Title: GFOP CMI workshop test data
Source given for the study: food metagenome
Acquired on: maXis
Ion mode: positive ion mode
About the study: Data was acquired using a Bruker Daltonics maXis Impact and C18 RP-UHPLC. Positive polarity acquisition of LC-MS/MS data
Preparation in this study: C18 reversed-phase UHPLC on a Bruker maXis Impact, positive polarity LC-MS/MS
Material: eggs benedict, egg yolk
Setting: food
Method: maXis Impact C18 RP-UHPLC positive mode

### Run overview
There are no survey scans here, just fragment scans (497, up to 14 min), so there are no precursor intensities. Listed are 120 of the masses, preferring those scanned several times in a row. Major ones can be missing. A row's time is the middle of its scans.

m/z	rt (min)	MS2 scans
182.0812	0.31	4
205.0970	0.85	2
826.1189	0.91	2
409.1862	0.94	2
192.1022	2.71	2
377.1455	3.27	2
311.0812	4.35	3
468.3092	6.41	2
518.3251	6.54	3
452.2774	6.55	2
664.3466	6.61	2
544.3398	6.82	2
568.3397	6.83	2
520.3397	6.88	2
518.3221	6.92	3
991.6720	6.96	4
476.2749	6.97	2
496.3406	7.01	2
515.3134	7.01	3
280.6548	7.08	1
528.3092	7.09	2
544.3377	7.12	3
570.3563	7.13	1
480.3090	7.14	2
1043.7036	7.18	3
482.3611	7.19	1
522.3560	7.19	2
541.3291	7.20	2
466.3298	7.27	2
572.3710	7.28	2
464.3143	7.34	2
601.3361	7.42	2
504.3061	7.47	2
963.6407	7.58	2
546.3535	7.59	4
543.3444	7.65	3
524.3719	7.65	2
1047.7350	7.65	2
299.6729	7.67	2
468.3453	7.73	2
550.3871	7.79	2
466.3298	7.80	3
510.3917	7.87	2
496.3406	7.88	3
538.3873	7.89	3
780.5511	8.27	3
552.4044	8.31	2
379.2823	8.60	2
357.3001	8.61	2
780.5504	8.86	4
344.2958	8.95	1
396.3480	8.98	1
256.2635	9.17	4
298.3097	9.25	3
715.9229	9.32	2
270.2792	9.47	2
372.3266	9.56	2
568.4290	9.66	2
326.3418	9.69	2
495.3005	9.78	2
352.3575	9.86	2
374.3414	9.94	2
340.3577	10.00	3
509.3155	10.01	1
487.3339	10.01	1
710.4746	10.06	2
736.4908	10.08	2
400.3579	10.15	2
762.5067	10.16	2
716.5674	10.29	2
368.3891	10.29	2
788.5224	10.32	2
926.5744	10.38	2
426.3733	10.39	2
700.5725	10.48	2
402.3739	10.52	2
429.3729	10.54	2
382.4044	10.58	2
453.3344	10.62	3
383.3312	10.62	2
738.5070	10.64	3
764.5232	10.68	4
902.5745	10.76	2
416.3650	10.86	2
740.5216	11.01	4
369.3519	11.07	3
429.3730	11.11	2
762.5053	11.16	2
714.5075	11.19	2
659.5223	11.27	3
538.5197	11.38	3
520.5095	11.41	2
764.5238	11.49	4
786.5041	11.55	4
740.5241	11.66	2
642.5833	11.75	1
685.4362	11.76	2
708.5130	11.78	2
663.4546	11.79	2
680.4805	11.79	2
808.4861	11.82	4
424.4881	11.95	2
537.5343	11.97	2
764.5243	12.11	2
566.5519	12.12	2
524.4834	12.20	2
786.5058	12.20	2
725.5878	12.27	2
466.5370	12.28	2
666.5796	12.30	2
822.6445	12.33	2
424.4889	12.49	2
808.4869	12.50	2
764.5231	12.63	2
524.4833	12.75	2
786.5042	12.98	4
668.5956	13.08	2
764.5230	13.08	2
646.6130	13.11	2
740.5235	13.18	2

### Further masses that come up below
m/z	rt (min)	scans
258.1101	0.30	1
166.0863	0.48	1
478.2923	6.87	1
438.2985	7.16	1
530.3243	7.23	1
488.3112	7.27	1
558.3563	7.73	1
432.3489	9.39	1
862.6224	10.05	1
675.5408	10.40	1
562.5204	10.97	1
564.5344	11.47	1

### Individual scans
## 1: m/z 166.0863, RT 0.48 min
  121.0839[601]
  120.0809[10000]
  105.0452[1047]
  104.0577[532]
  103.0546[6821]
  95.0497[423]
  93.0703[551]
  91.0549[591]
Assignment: [M+H]+, C9H11NO2, NC(Cc1ccccc1)C(=O)O, Phenylalanine [level 2] Stereochemistry is not determined. Belongs to Organic acids and derivatives / Carboxylic acids and derivatives.
Peaks:
91.0549: C7H7+ benzyl/tropylium
93.0703: C7H9+ from *Cc1ccccc1
95.0497: C6H7O+ (C3H5NO lost)
103.0546: C8H7+ (CH5NO2 lost)
120.0809: C8H10N+ phenylalanine immonium

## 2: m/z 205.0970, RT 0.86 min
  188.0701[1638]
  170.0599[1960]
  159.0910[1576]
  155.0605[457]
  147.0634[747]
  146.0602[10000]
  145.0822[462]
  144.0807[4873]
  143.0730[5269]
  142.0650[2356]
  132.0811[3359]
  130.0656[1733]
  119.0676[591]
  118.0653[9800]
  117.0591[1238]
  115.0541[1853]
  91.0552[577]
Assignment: Neutral formula C11H12N2O2 ([M+H]+); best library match Tryptophan, SMILES NC(Cc1c[nH]c2ccccc12)C(=O)O.
Peaks:
91.0552: C7H7+ (C4H6N2O2 lost)
115.0541: C9H7+ (C2H6N2O2 lost)
118.0653: C8H8N+ from *c1c[nH]c2ccccc12
130.0656: C9H8N+ indolylmethyl (quinolinium)
132.0811: C9H10N+ from *Cc1c[nH]c2ccccc12
142.0650: C10H8N+ (CH5NO2 lost)
143.0730: C10H9N+•
144.0807: C10H10N+ (CH3NO2 lost)
146.0602: C9H8NO+ (C2H5NO lost)
159.0910: C10H11N2+ tryptophan immonium
170.0599: C11H8NO+ (H2O + NH3 lost)
188.0701: C11H10NO2+ (NH3 lost)

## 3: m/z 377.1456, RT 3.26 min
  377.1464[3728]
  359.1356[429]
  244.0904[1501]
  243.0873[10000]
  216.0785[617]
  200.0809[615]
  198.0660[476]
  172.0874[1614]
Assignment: [M+H]+ of Riboflavin (C17H20N4O6); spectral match. Cc1cc2nc3c(=O)[nH]c(=O)nc-3n(CC(O)C(O)C(O)CO)c2cc1C. Compound class: Pteridines and derivatives.
Peaks:
172.0874: C10H10N3+
198.0660: C11H8N3O+ (C6H13NO5 lost)
359.1356: C17H19N4O5+ (H2O lost)
377.1464: precursor

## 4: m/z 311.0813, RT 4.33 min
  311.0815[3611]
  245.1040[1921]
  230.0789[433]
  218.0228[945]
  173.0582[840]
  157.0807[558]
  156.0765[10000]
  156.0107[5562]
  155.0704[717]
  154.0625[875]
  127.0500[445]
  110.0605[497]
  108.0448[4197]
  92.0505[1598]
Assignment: [M+H]+ of Sulfadimethoxine (C12H14N4O4S); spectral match. COc1cc(NS(=O)(=O)c2ccc(N)cc2)nc(OC)n1 Could also be Sulfadoxine (COc1ncnc(NS(=O)(=O)c2ccc(N)cc2)c1OC).
Peaks:
92.0505: C6H6N+
108.0448: C6H6NO+
110.0605: C6H8NO+
127.0500: C5H7N2O2+ (C7H8N2O2S lost)
155.0704: C8H11O3+ (C4H4N4OS lost)
156.0107: C6H6NO2S+ (C6H9N3O2 lost)
156.0765: C6H10N3O2+ (C6H5NO2S lost)
218.0228: C6H8N3O4S+ (C6H7N lost)
245.1040: C12H13N4O2+ (H2O2S lost)
311.0815: precursor

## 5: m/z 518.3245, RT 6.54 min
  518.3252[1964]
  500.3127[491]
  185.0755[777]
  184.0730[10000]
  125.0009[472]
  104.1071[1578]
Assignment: Lipid: LPC 18:3 (C26H48NO7P, [M+H]+).
Peaks:
104.1071: C5H14NO+
125.0009: C2H6O4P+
184.0730: C5H15NO4P+
500.3127: C26H47NO6P+ (H2O lost)
518.3252: precursor

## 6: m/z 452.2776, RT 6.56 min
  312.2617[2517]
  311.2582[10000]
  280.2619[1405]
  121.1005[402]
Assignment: Lipid: LPE 16:1 (C21H42NO7P, [M+H]+). The chain is known only by its carbons and double bonds.
Peaks:
121.1005: C9H13+
311.2582: C19H35O3+ (C2H8NO4P lost)

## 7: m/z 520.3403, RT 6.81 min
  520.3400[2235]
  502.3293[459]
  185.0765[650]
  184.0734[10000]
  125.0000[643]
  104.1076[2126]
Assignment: [M+H]+ of LPC 18:2, C26H50NO7P (rule-based lipid annotation). Double-bond position and branching are not determined.
Peaks:
104.1076: C5H14NO+
125.0000: C2H6O4P+
184.0734: C5H15NO4P+
502.3293: C26H49NO6P+ (H2O lost)
520.3400: precursor

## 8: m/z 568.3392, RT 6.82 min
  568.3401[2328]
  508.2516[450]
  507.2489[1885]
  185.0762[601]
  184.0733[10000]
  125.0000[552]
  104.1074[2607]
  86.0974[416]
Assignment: Probably LPC 22:6, C30H50NO7P, as [M+H]+. Confidence 0.82.
Peaks:
86.0974: C5H12N+
104.1074: C5H14NO+
125.0000: C2H6O4P+
184.0733: C5H15NO4P+
568.3401: precursor

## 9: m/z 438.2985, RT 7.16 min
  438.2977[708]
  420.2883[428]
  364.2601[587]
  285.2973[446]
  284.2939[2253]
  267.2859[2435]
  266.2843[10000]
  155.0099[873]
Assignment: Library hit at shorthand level: LPE O-16:1 | C21H44NO6P | [M+H]+. Compound class: ether lysophosphatidylethanolamine.
Peaks:
155.0099: C3H8O5P+
266.2843: C18H36N+ (C3H9O6P lost)
284.2939: C18H38NO+ (C3H7O5P lost)
364.2601: C18H39NO4P+ (C3H6O2 lost)
420.2883: C21H43NO5P+ (H2O lost)
438.2977: precursor

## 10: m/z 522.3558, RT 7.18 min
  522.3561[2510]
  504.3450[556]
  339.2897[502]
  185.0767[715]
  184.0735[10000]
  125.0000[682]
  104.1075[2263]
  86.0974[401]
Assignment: lysophosphatidylcholine; LPC 18:1; C26H52NO7P; [M+H]+.
Peaks:
86.0974: C5H12N+
104.1075: C5H14NO+
125.0000: C2H6O4P+
184.0735: C5H15NO4P+
339.2897: C21H39O3+ (C5H14NO4P lost)
504.3450: C26H51NO6P+ (H2O lost)
522.3561: precursor

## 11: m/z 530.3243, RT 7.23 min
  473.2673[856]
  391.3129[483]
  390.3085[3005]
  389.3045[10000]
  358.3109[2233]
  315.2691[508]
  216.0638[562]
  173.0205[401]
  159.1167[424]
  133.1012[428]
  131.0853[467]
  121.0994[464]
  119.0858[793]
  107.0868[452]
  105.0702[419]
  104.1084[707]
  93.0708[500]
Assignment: Probably LPE 22:4, C27H48NO7P, as [M+H]+. Confidence 0.82.
Peaks:
93.0708: C7H9+
105.0702: C8H9+
119.0858: C9H11+
131.0853: C10H11+
133.1012: C10H13+
159.1167: C12H15+
173.0205: C3H10O6P+
216.0638: C5H15NO6P+
315.2691: C22H35O+
358.3109: C24H40NO+ (C3H9O6P lost)
389.3045: C25H41O3+ (C2H8NO4P lost)
473.2673: C24H42O7P+ (C3H7N lost)

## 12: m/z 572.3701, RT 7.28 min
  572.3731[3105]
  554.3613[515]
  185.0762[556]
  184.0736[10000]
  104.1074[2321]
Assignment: [M+H]+ of LPC 22:4, C30H54NO7P (rule-based lipid annotation). Double-bond position and branching are not determined.
Peaks:
104.1074: C5H14NO+
184.0736: C5H15NO4P+
554.3613: C30H53NO6P+ (H2O lost)
572.3731: precursor

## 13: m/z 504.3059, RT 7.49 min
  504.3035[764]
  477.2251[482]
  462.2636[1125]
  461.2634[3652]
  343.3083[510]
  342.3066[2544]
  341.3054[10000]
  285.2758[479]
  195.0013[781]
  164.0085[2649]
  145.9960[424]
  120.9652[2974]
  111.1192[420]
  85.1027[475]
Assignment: Probably LPE 18:0, C23H48NO7P, as [M+Na]+. Confidence 0.76.
Peaks:
164.0085: C2H8NNaO4P+
341.3054: C21H41O3+ (C2H7NNaO4P lost)
461.2634: C21H43NaO7P+ (C2H5N lost)
504.3035: precursor

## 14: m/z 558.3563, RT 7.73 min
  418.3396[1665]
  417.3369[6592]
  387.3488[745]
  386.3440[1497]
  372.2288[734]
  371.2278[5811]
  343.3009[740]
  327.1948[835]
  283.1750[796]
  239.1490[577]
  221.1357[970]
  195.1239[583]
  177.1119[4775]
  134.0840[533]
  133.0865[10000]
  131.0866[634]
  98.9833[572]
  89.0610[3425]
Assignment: LPE 24:4, C29H52NO7P, [M+H]+; lysophosphatidylethanolamine by its class-specific fragments. Double-bond position and branching are not determined.
Peaks:
98.9833: H4O4P+
131.0866: C10H11+
327.1948: C14H32O6P+
343.3009: C24H39O+
417.3369: C27H45O3+ (C2H8NO4P lost)

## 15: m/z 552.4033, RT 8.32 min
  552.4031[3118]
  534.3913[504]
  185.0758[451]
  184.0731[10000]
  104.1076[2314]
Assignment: [M+H]+ of LPC 20:0, C28H58NO7P (rule-based lipid annotation).
Peaks:
104.1076: C5H14NO+
184.0731: C5H15NO4P+
534.3913: C28H57NO6P+ (H2O lost)
552.4031: precursor

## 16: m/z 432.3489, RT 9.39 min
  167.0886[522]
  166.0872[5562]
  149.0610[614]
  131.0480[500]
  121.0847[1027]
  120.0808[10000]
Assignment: Level 2: C27H45NO3 | [M+H]+ | CCCCCCCCCCCCCCCCCC(=O)NC(Cc1ccccc1)C(=O)O Branching and double-bond position are not determined by this spectrum.
Peaks:
120.0808: C8H10N+
166.0872: C9H12NO2+

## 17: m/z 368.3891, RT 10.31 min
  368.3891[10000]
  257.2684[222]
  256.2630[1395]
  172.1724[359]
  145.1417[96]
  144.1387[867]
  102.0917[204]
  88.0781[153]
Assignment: [M+H]+ of C24H49NO; a weak lead is N-octylhexadecanamide, CCCCCCCCCCCCCCCC(=O)NCCCCCCCC or something close to it. Confidence 0.52. Class: Fatty Acyls.
Peaks:
102.0917: C5H12NO+
144.1387: C8H18NO+
256.2630: C16H34NO+ (C8H16 lost)
368.3891: precursor

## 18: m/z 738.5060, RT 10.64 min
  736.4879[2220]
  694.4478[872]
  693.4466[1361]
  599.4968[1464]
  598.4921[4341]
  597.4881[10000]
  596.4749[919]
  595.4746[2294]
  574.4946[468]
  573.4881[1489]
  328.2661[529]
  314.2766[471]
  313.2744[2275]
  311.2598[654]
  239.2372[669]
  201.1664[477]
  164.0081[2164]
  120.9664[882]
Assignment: phosphatidylethanolamine; PE 36:5; C41H72NO8P; [M+H]+. Only the total of carbons and double bonds is known.
Peaks:
239.2372: C16H31O+
311.2598: C19H35O3+
313.2744: C19H37O3+
573.4881: C37H65O4+ (C4H8NO4P lost)
574.4946: C33H69NO4P+ (C8H4O4 lost)
595.4746: C39H63O4+
597.4881: C39H65O4+ (C2H8NO4P lost)
694.4478: C38H65NO8P+ (C3H8 lost)

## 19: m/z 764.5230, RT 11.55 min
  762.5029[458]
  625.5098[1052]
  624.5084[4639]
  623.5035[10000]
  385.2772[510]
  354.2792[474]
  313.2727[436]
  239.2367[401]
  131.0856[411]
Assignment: Lipid: PE 38:6 (C43H74NO8P, [M+H]+). Only the total of carbons and double bonds is known.
Peaks:
131.0856: C10H11+
239.2367: C16H31O+
354.2792: C24H36NO+
623.5035: C41H67O4+ (C2H8NO4P lost)

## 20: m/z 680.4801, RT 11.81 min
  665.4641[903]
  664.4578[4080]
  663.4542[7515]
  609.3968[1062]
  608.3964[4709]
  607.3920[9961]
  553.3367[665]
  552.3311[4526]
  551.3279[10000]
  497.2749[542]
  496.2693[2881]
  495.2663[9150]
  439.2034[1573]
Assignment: [M+NH4]+ of C42H63O4P, probably Tris(2,4-di-tert-butylphenyl)phosphate, CC(C)(C)c1ccc(OP(=O)(Oc2ccc(C(C)(C)C)cc2C(C)(C)C)Oc2ccc(C(C)(C)C)cc2C(C)(C)C)c(C(C)(C)C)c1. Confidence 0.80. Class: Organic phosphoric acids and derivatives.
Peaks:
439.2034: C26H32O4P+
495.2663: C30H40O4P+ (C12H27N lost)
551.3279: C34H48O4P+ (C8H19N lost)
607.3920: C38H56O4P+ (C4H11N lost)
663.4542: C42H64O4P+ (NH3 lost)
Candidates for C42H63O4P [M+NH4]+, with the chance of each:
Tris(2,4-di-tert-butylphenyl)phosphate, CC(C)(C)c1ccc(OP(=O)(Oc2ccc(C(C)(C)C)cc2C(C)(C)C)Oc2ccc(C(C)(C)C)cc2C(C)(C)C)c(C(C)(C)C)c1 (0.80)
other (0.20)

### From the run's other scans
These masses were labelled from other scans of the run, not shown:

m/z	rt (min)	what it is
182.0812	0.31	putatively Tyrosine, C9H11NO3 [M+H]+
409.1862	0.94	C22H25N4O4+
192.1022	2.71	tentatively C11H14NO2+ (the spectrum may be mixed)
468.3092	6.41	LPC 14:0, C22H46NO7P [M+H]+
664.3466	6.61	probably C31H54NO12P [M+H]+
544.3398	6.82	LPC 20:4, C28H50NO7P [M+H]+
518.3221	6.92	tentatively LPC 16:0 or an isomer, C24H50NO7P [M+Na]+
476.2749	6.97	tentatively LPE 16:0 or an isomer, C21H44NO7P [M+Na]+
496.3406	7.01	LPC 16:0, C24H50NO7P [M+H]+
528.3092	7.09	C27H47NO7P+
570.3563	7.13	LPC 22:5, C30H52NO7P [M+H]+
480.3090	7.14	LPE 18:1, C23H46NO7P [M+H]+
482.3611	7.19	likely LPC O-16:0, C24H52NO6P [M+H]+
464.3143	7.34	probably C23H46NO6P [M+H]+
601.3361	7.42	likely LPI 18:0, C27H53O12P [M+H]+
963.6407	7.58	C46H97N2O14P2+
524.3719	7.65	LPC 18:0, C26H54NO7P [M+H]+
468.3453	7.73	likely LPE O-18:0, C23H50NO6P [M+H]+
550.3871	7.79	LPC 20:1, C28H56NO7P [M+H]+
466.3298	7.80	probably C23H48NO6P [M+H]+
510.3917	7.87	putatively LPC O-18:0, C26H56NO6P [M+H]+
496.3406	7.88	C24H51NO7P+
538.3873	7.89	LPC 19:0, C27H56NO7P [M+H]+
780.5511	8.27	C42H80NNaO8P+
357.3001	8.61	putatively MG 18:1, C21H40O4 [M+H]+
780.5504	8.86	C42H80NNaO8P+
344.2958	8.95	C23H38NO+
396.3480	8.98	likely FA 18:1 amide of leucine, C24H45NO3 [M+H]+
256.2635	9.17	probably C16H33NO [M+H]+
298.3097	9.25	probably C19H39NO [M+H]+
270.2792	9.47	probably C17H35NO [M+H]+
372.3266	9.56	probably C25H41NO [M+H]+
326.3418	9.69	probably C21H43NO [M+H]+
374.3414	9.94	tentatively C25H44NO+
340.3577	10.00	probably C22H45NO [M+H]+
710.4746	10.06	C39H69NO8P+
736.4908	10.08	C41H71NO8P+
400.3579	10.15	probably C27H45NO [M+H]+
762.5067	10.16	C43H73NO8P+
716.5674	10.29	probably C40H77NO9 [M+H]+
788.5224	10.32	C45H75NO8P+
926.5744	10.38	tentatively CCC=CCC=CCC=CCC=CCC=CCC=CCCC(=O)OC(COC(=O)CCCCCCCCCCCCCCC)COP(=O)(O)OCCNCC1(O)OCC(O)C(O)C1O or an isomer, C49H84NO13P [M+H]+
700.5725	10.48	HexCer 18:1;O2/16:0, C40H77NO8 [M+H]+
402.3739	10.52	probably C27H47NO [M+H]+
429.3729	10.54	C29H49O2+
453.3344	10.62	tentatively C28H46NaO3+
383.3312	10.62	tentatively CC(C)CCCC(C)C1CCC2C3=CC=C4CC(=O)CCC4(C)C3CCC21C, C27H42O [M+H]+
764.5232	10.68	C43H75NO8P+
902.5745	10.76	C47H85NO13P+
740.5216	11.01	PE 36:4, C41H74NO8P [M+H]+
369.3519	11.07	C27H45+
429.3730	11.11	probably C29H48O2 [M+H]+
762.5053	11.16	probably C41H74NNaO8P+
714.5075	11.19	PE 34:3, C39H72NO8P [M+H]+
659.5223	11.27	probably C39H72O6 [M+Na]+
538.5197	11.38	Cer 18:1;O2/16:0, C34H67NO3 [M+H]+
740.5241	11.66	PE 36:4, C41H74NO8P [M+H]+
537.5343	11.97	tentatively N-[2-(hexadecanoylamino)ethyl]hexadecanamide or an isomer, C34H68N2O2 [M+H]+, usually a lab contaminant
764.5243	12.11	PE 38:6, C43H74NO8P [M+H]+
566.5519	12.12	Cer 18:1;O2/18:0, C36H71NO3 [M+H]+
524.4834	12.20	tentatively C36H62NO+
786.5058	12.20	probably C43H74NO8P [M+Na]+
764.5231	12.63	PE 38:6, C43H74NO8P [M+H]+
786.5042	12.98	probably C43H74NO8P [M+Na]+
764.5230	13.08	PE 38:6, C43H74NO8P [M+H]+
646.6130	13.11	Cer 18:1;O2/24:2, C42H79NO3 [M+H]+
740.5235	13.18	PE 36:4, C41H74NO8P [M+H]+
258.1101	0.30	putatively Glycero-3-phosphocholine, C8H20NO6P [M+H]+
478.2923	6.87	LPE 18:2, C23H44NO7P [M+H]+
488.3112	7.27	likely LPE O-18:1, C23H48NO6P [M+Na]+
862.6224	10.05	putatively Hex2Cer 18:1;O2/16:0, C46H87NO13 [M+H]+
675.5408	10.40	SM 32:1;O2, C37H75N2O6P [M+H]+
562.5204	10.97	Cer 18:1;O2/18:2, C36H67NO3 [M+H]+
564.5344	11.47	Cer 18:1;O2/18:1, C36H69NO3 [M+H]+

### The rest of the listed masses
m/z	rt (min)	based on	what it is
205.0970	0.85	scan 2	putatively Tryptophan, C11H12N2O2 [M+H]+
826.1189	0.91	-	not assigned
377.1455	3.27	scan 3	putatively Riboflavin, C17H20N4O6 [M+H]+
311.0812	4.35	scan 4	putatively Sulfadimethoxine or an isomer, C12H14N4O4S [M+H]+, often an added standard
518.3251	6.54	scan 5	LPC 18:3, C26H48NO7P [M+H]+
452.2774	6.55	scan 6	LPE 16:1, C21H42NO7P [M+H]+
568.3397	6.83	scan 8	likely LPC 22:6, C30H50NO7P [M+H]+
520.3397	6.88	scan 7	LPC 18:2, C26H50NO7P [M+H]+
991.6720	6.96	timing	probably [2M+H]+ of the molecule that gives 496.3406 (LPC 16:0)
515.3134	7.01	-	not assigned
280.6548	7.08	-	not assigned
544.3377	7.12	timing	probably [M+Na]+ of the molecule that gives 522.3560 (LPC 18:1)
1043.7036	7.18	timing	probably [2M+H]+ of the molecule that gives 522.3560 (LPC 18:1)
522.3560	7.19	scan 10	LPC 18:1, C26H52NO7P [M+H]+
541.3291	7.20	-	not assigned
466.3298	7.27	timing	probably [M+H]+ of the molecule that gives 488.3112 (likely LPE O-18:1)
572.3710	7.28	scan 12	LPC 22:4, C30H54NO7P [M+H]+
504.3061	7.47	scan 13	likely LPE 18:0, C23H48NO7P [M+Na]+
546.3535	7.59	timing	probably [M+Na]+ of the molecule that gives 524.3719 (LPC 18:0)
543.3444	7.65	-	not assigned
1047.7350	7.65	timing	probably [2M+H]+ of the molecule that gives 524.3719 (LPC 18:0)
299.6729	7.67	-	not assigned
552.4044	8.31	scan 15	LPC 20:0, C28H58NO7P [M+H]+
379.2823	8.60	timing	probably [M+Na]+ of the molecule that gives 357.3001 (putatively MG 18:1)
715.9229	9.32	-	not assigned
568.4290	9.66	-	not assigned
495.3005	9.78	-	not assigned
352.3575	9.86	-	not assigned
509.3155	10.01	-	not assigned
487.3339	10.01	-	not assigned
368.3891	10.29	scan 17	tentatively N-octylhexadecanamide or an isomer, C24H49NO [M+H]+, usually a lab contaminant
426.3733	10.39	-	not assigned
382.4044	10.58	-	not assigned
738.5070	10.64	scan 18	PE 36:5, C41H72NO8P [M+H]+
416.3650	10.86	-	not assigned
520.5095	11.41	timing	probably [M+H-H2O]+ of the molecule that gives 538.5197 (Cer 18:1;O2/16:0)
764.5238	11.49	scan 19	PE 38:6, C43H74NO8P [M+H]+
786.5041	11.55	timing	probably [M+Na]+ of the molecule that gives 764.5238 (PE 38:6)
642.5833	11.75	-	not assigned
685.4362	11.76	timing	probably [M+Na]+ of the molecule that gives 680.4805 (likely Tris(2,4-di-tert-butylphenyl)phosphate), usually a lab contaminant
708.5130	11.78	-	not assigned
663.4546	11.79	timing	probably [M+H]+ of the molecule that gives 680.4805 (likely Tris(2,4-di-tert-butylphenyl)phosphate), usually a lab contaminant
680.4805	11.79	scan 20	likely Tris(2,4-di-tert-butylphenyl)phosphate, C42H63O4P [M+NH4]+, usually a lab contaminant
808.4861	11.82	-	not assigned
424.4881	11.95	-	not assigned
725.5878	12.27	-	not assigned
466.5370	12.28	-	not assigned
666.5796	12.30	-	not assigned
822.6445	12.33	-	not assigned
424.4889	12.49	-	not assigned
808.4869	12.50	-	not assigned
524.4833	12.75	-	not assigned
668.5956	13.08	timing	probably [M+Na]+ of the molecule that gives 646.6130 (Cer 18:1;O2/24:2)
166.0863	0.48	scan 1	putatively Phenylalanine, C9H11NO2 [M+H]+
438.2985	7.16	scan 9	putatively LPE O-16:1, C21H44NO6P [M+H]+
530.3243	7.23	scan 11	likely LPE 22:4, C27H48NO7P [M+H]+
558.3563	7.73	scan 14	LPE 24:4, C29H52NO7P [M+H]+
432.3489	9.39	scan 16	putatively CCCCCCCCCCCCCCCCCC(=O)NC(Cc1ccccc1)C(=O)O or an isomer, C27H45NO3 [M+H]+

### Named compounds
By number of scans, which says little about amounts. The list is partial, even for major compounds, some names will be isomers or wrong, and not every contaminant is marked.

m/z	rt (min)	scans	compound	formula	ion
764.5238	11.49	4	PE 38:6	C43H74NO8P	[M+H]+
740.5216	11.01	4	PE 36:4	C41H74NO8P	[M+H]+
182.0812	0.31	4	putatively Tyrosine	C9H11NO3	[M+H]+
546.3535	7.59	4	LPC 18:0	C26H54NO7P	probably [M+Na]+
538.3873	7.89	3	LPC 19:0	C27H56NO7P	[M+H]+
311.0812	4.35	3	putatively Sulfadimethoxine or an isomer, often an added standard	C12H14N4O4S	[M+H]+
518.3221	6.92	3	tentatively LPC 16:0 or an isomer	C24H50NO7P	[M+Na]+
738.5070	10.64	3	PE 36:5	C41H72NO8P	[M+H]+
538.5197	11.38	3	Cer 18:1;O2/16:0	C34H67NO3	[M+H]+
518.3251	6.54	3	LPC 18:3	C26H48NO7P	[M+H]+
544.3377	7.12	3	LPC 18:1	C26H52NO7P	probably [M+Na]+
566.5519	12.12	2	Cer 18:1;O2/18:0	C36H71NO3	[M+H]+
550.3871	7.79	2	LPC 20:1	C28H56NO7P	[M+H]+
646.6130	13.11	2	Cer 18:1;O2/24:2	C42H79NO3	[M+H]+
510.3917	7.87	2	putatively LPC O-18:0	C26H56NO6P	[M+H]+
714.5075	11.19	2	PE 34:3	C39H72NO8P	[M+H]+
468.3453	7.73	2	likely LPE O-18:0	C23H50NO6P	[M+H]+
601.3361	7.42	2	likely LPI 18:0	C27H53O12P	[M+H]+
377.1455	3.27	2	putatively Riboflavin	C17H20N4O6	[M+H]+
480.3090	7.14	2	LPE 18:1	C23H46NO7P	[M+H]+
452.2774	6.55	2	LPE 16:1	C21H42NO7P	[M+H]+
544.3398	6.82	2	LPC 20:4	C28H50NO7P	[M+H]+
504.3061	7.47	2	likely LPE 18:0	C23H48NO7P	[M+Na]+
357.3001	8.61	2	putatively MG 18:1	C21H40O4	[M+H]+
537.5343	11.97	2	tentatively N-[2-(hexadecanoylamino)ethyl]hexadecanamide or an isomer, usually a lab contaminant	C34H68N2O2	[M+H]+
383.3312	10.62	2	tentatively CC(C)CCCC(C)C1CCC2C3=CC=C4CC(=O)CCC4(C)C3CCC21C	C27H42O	[M+H]+
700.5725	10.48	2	HexCer 18:1;O2/16:0	C40H77NO8	[M+H]+
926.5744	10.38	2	tentatively CCC=CCC=CCC=CCC=CCC=CCC=CCCC(=O)OC(COC(=O)CCCCCCCCCCCCCCC)COP(=O)(O)OCCNCC1(O)OCC(O)C(O)C1O or an isomer	C49H84NO13P	[M+H]+
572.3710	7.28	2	LPC 22:4	C30H54NO7P	[M+H]+
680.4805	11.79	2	likely Tris(2,4-di-tert-butylphenyl)phosphate, usually a lab contaminant	C42H63O4P	[M+NH4]+
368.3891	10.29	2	tentatively N-octylhexadecanamide or an isomer, usually a lab contaminant	C24H49NO	[M+H]+
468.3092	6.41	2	LPC 14:0	C22H46NO7P	[M+H]+
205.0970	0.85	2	putatively Tryptophan	C11H12N2O2	[M+H]+
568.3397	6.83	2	likely LPC 22:6	C30H50NO7P	[M+H]+
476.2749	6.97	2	tentatively LPE 16:0 or an isomer	C21H44NO7P	[M+Na]+
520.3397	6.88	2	LPC 18:2	C26H50NO7P	[M+H]+
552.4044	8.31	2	LPC 20:0	C28H58NO7P	[M+H]+
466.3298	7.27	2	likely LPE O-18:1	C23H48NO6P	probably [M+H]+
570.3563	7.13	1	LPC 22:5	C30H52NO7P	[M+H]+
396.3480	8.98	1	likely FA 18:1 amide of leucine	C24H45NO3	[M+H]+
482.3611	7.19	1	likely LPC O-16:0	C24H52NO6P	[M+H]+
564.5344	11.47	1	Cer 18:1;O2/18:1	C36H69NO3	[M+H]+
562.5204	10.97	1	Cer 18:1;O2/18:2	C36H67NO3	[M+H]+
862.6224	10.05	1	putatively Hex2Cer 18:1;O2/16:0	C46H87NO13	[M+H]+
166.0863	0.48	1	putatively Phenylalanine	C9H11NO2	[M+H]+
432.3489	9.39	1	putatively CCCCCCCCCCCCCCCCCC(=O)NC(Cc1ccccc1)C(=O)O or an isomer	C27H45NO3	[M+H]+
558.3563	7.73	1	LPE 24:4	C29H52NO7P	[M+H]+
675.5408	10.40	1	SM 32:1;O2	C37H75N2O6P	[M+H]+
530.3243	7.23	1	likely LPE 22:4	C27H48NO7P	[M+H]+
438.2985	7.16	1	putatively LPE O-16:1	C21H44NO6P	[M+H]+
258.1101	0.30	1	putatively Glycero-3-phosphocholine	C8H20NO6P	[M+H]+
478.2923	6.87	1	LPE 18:2	C23H44NO7P	[M+H]+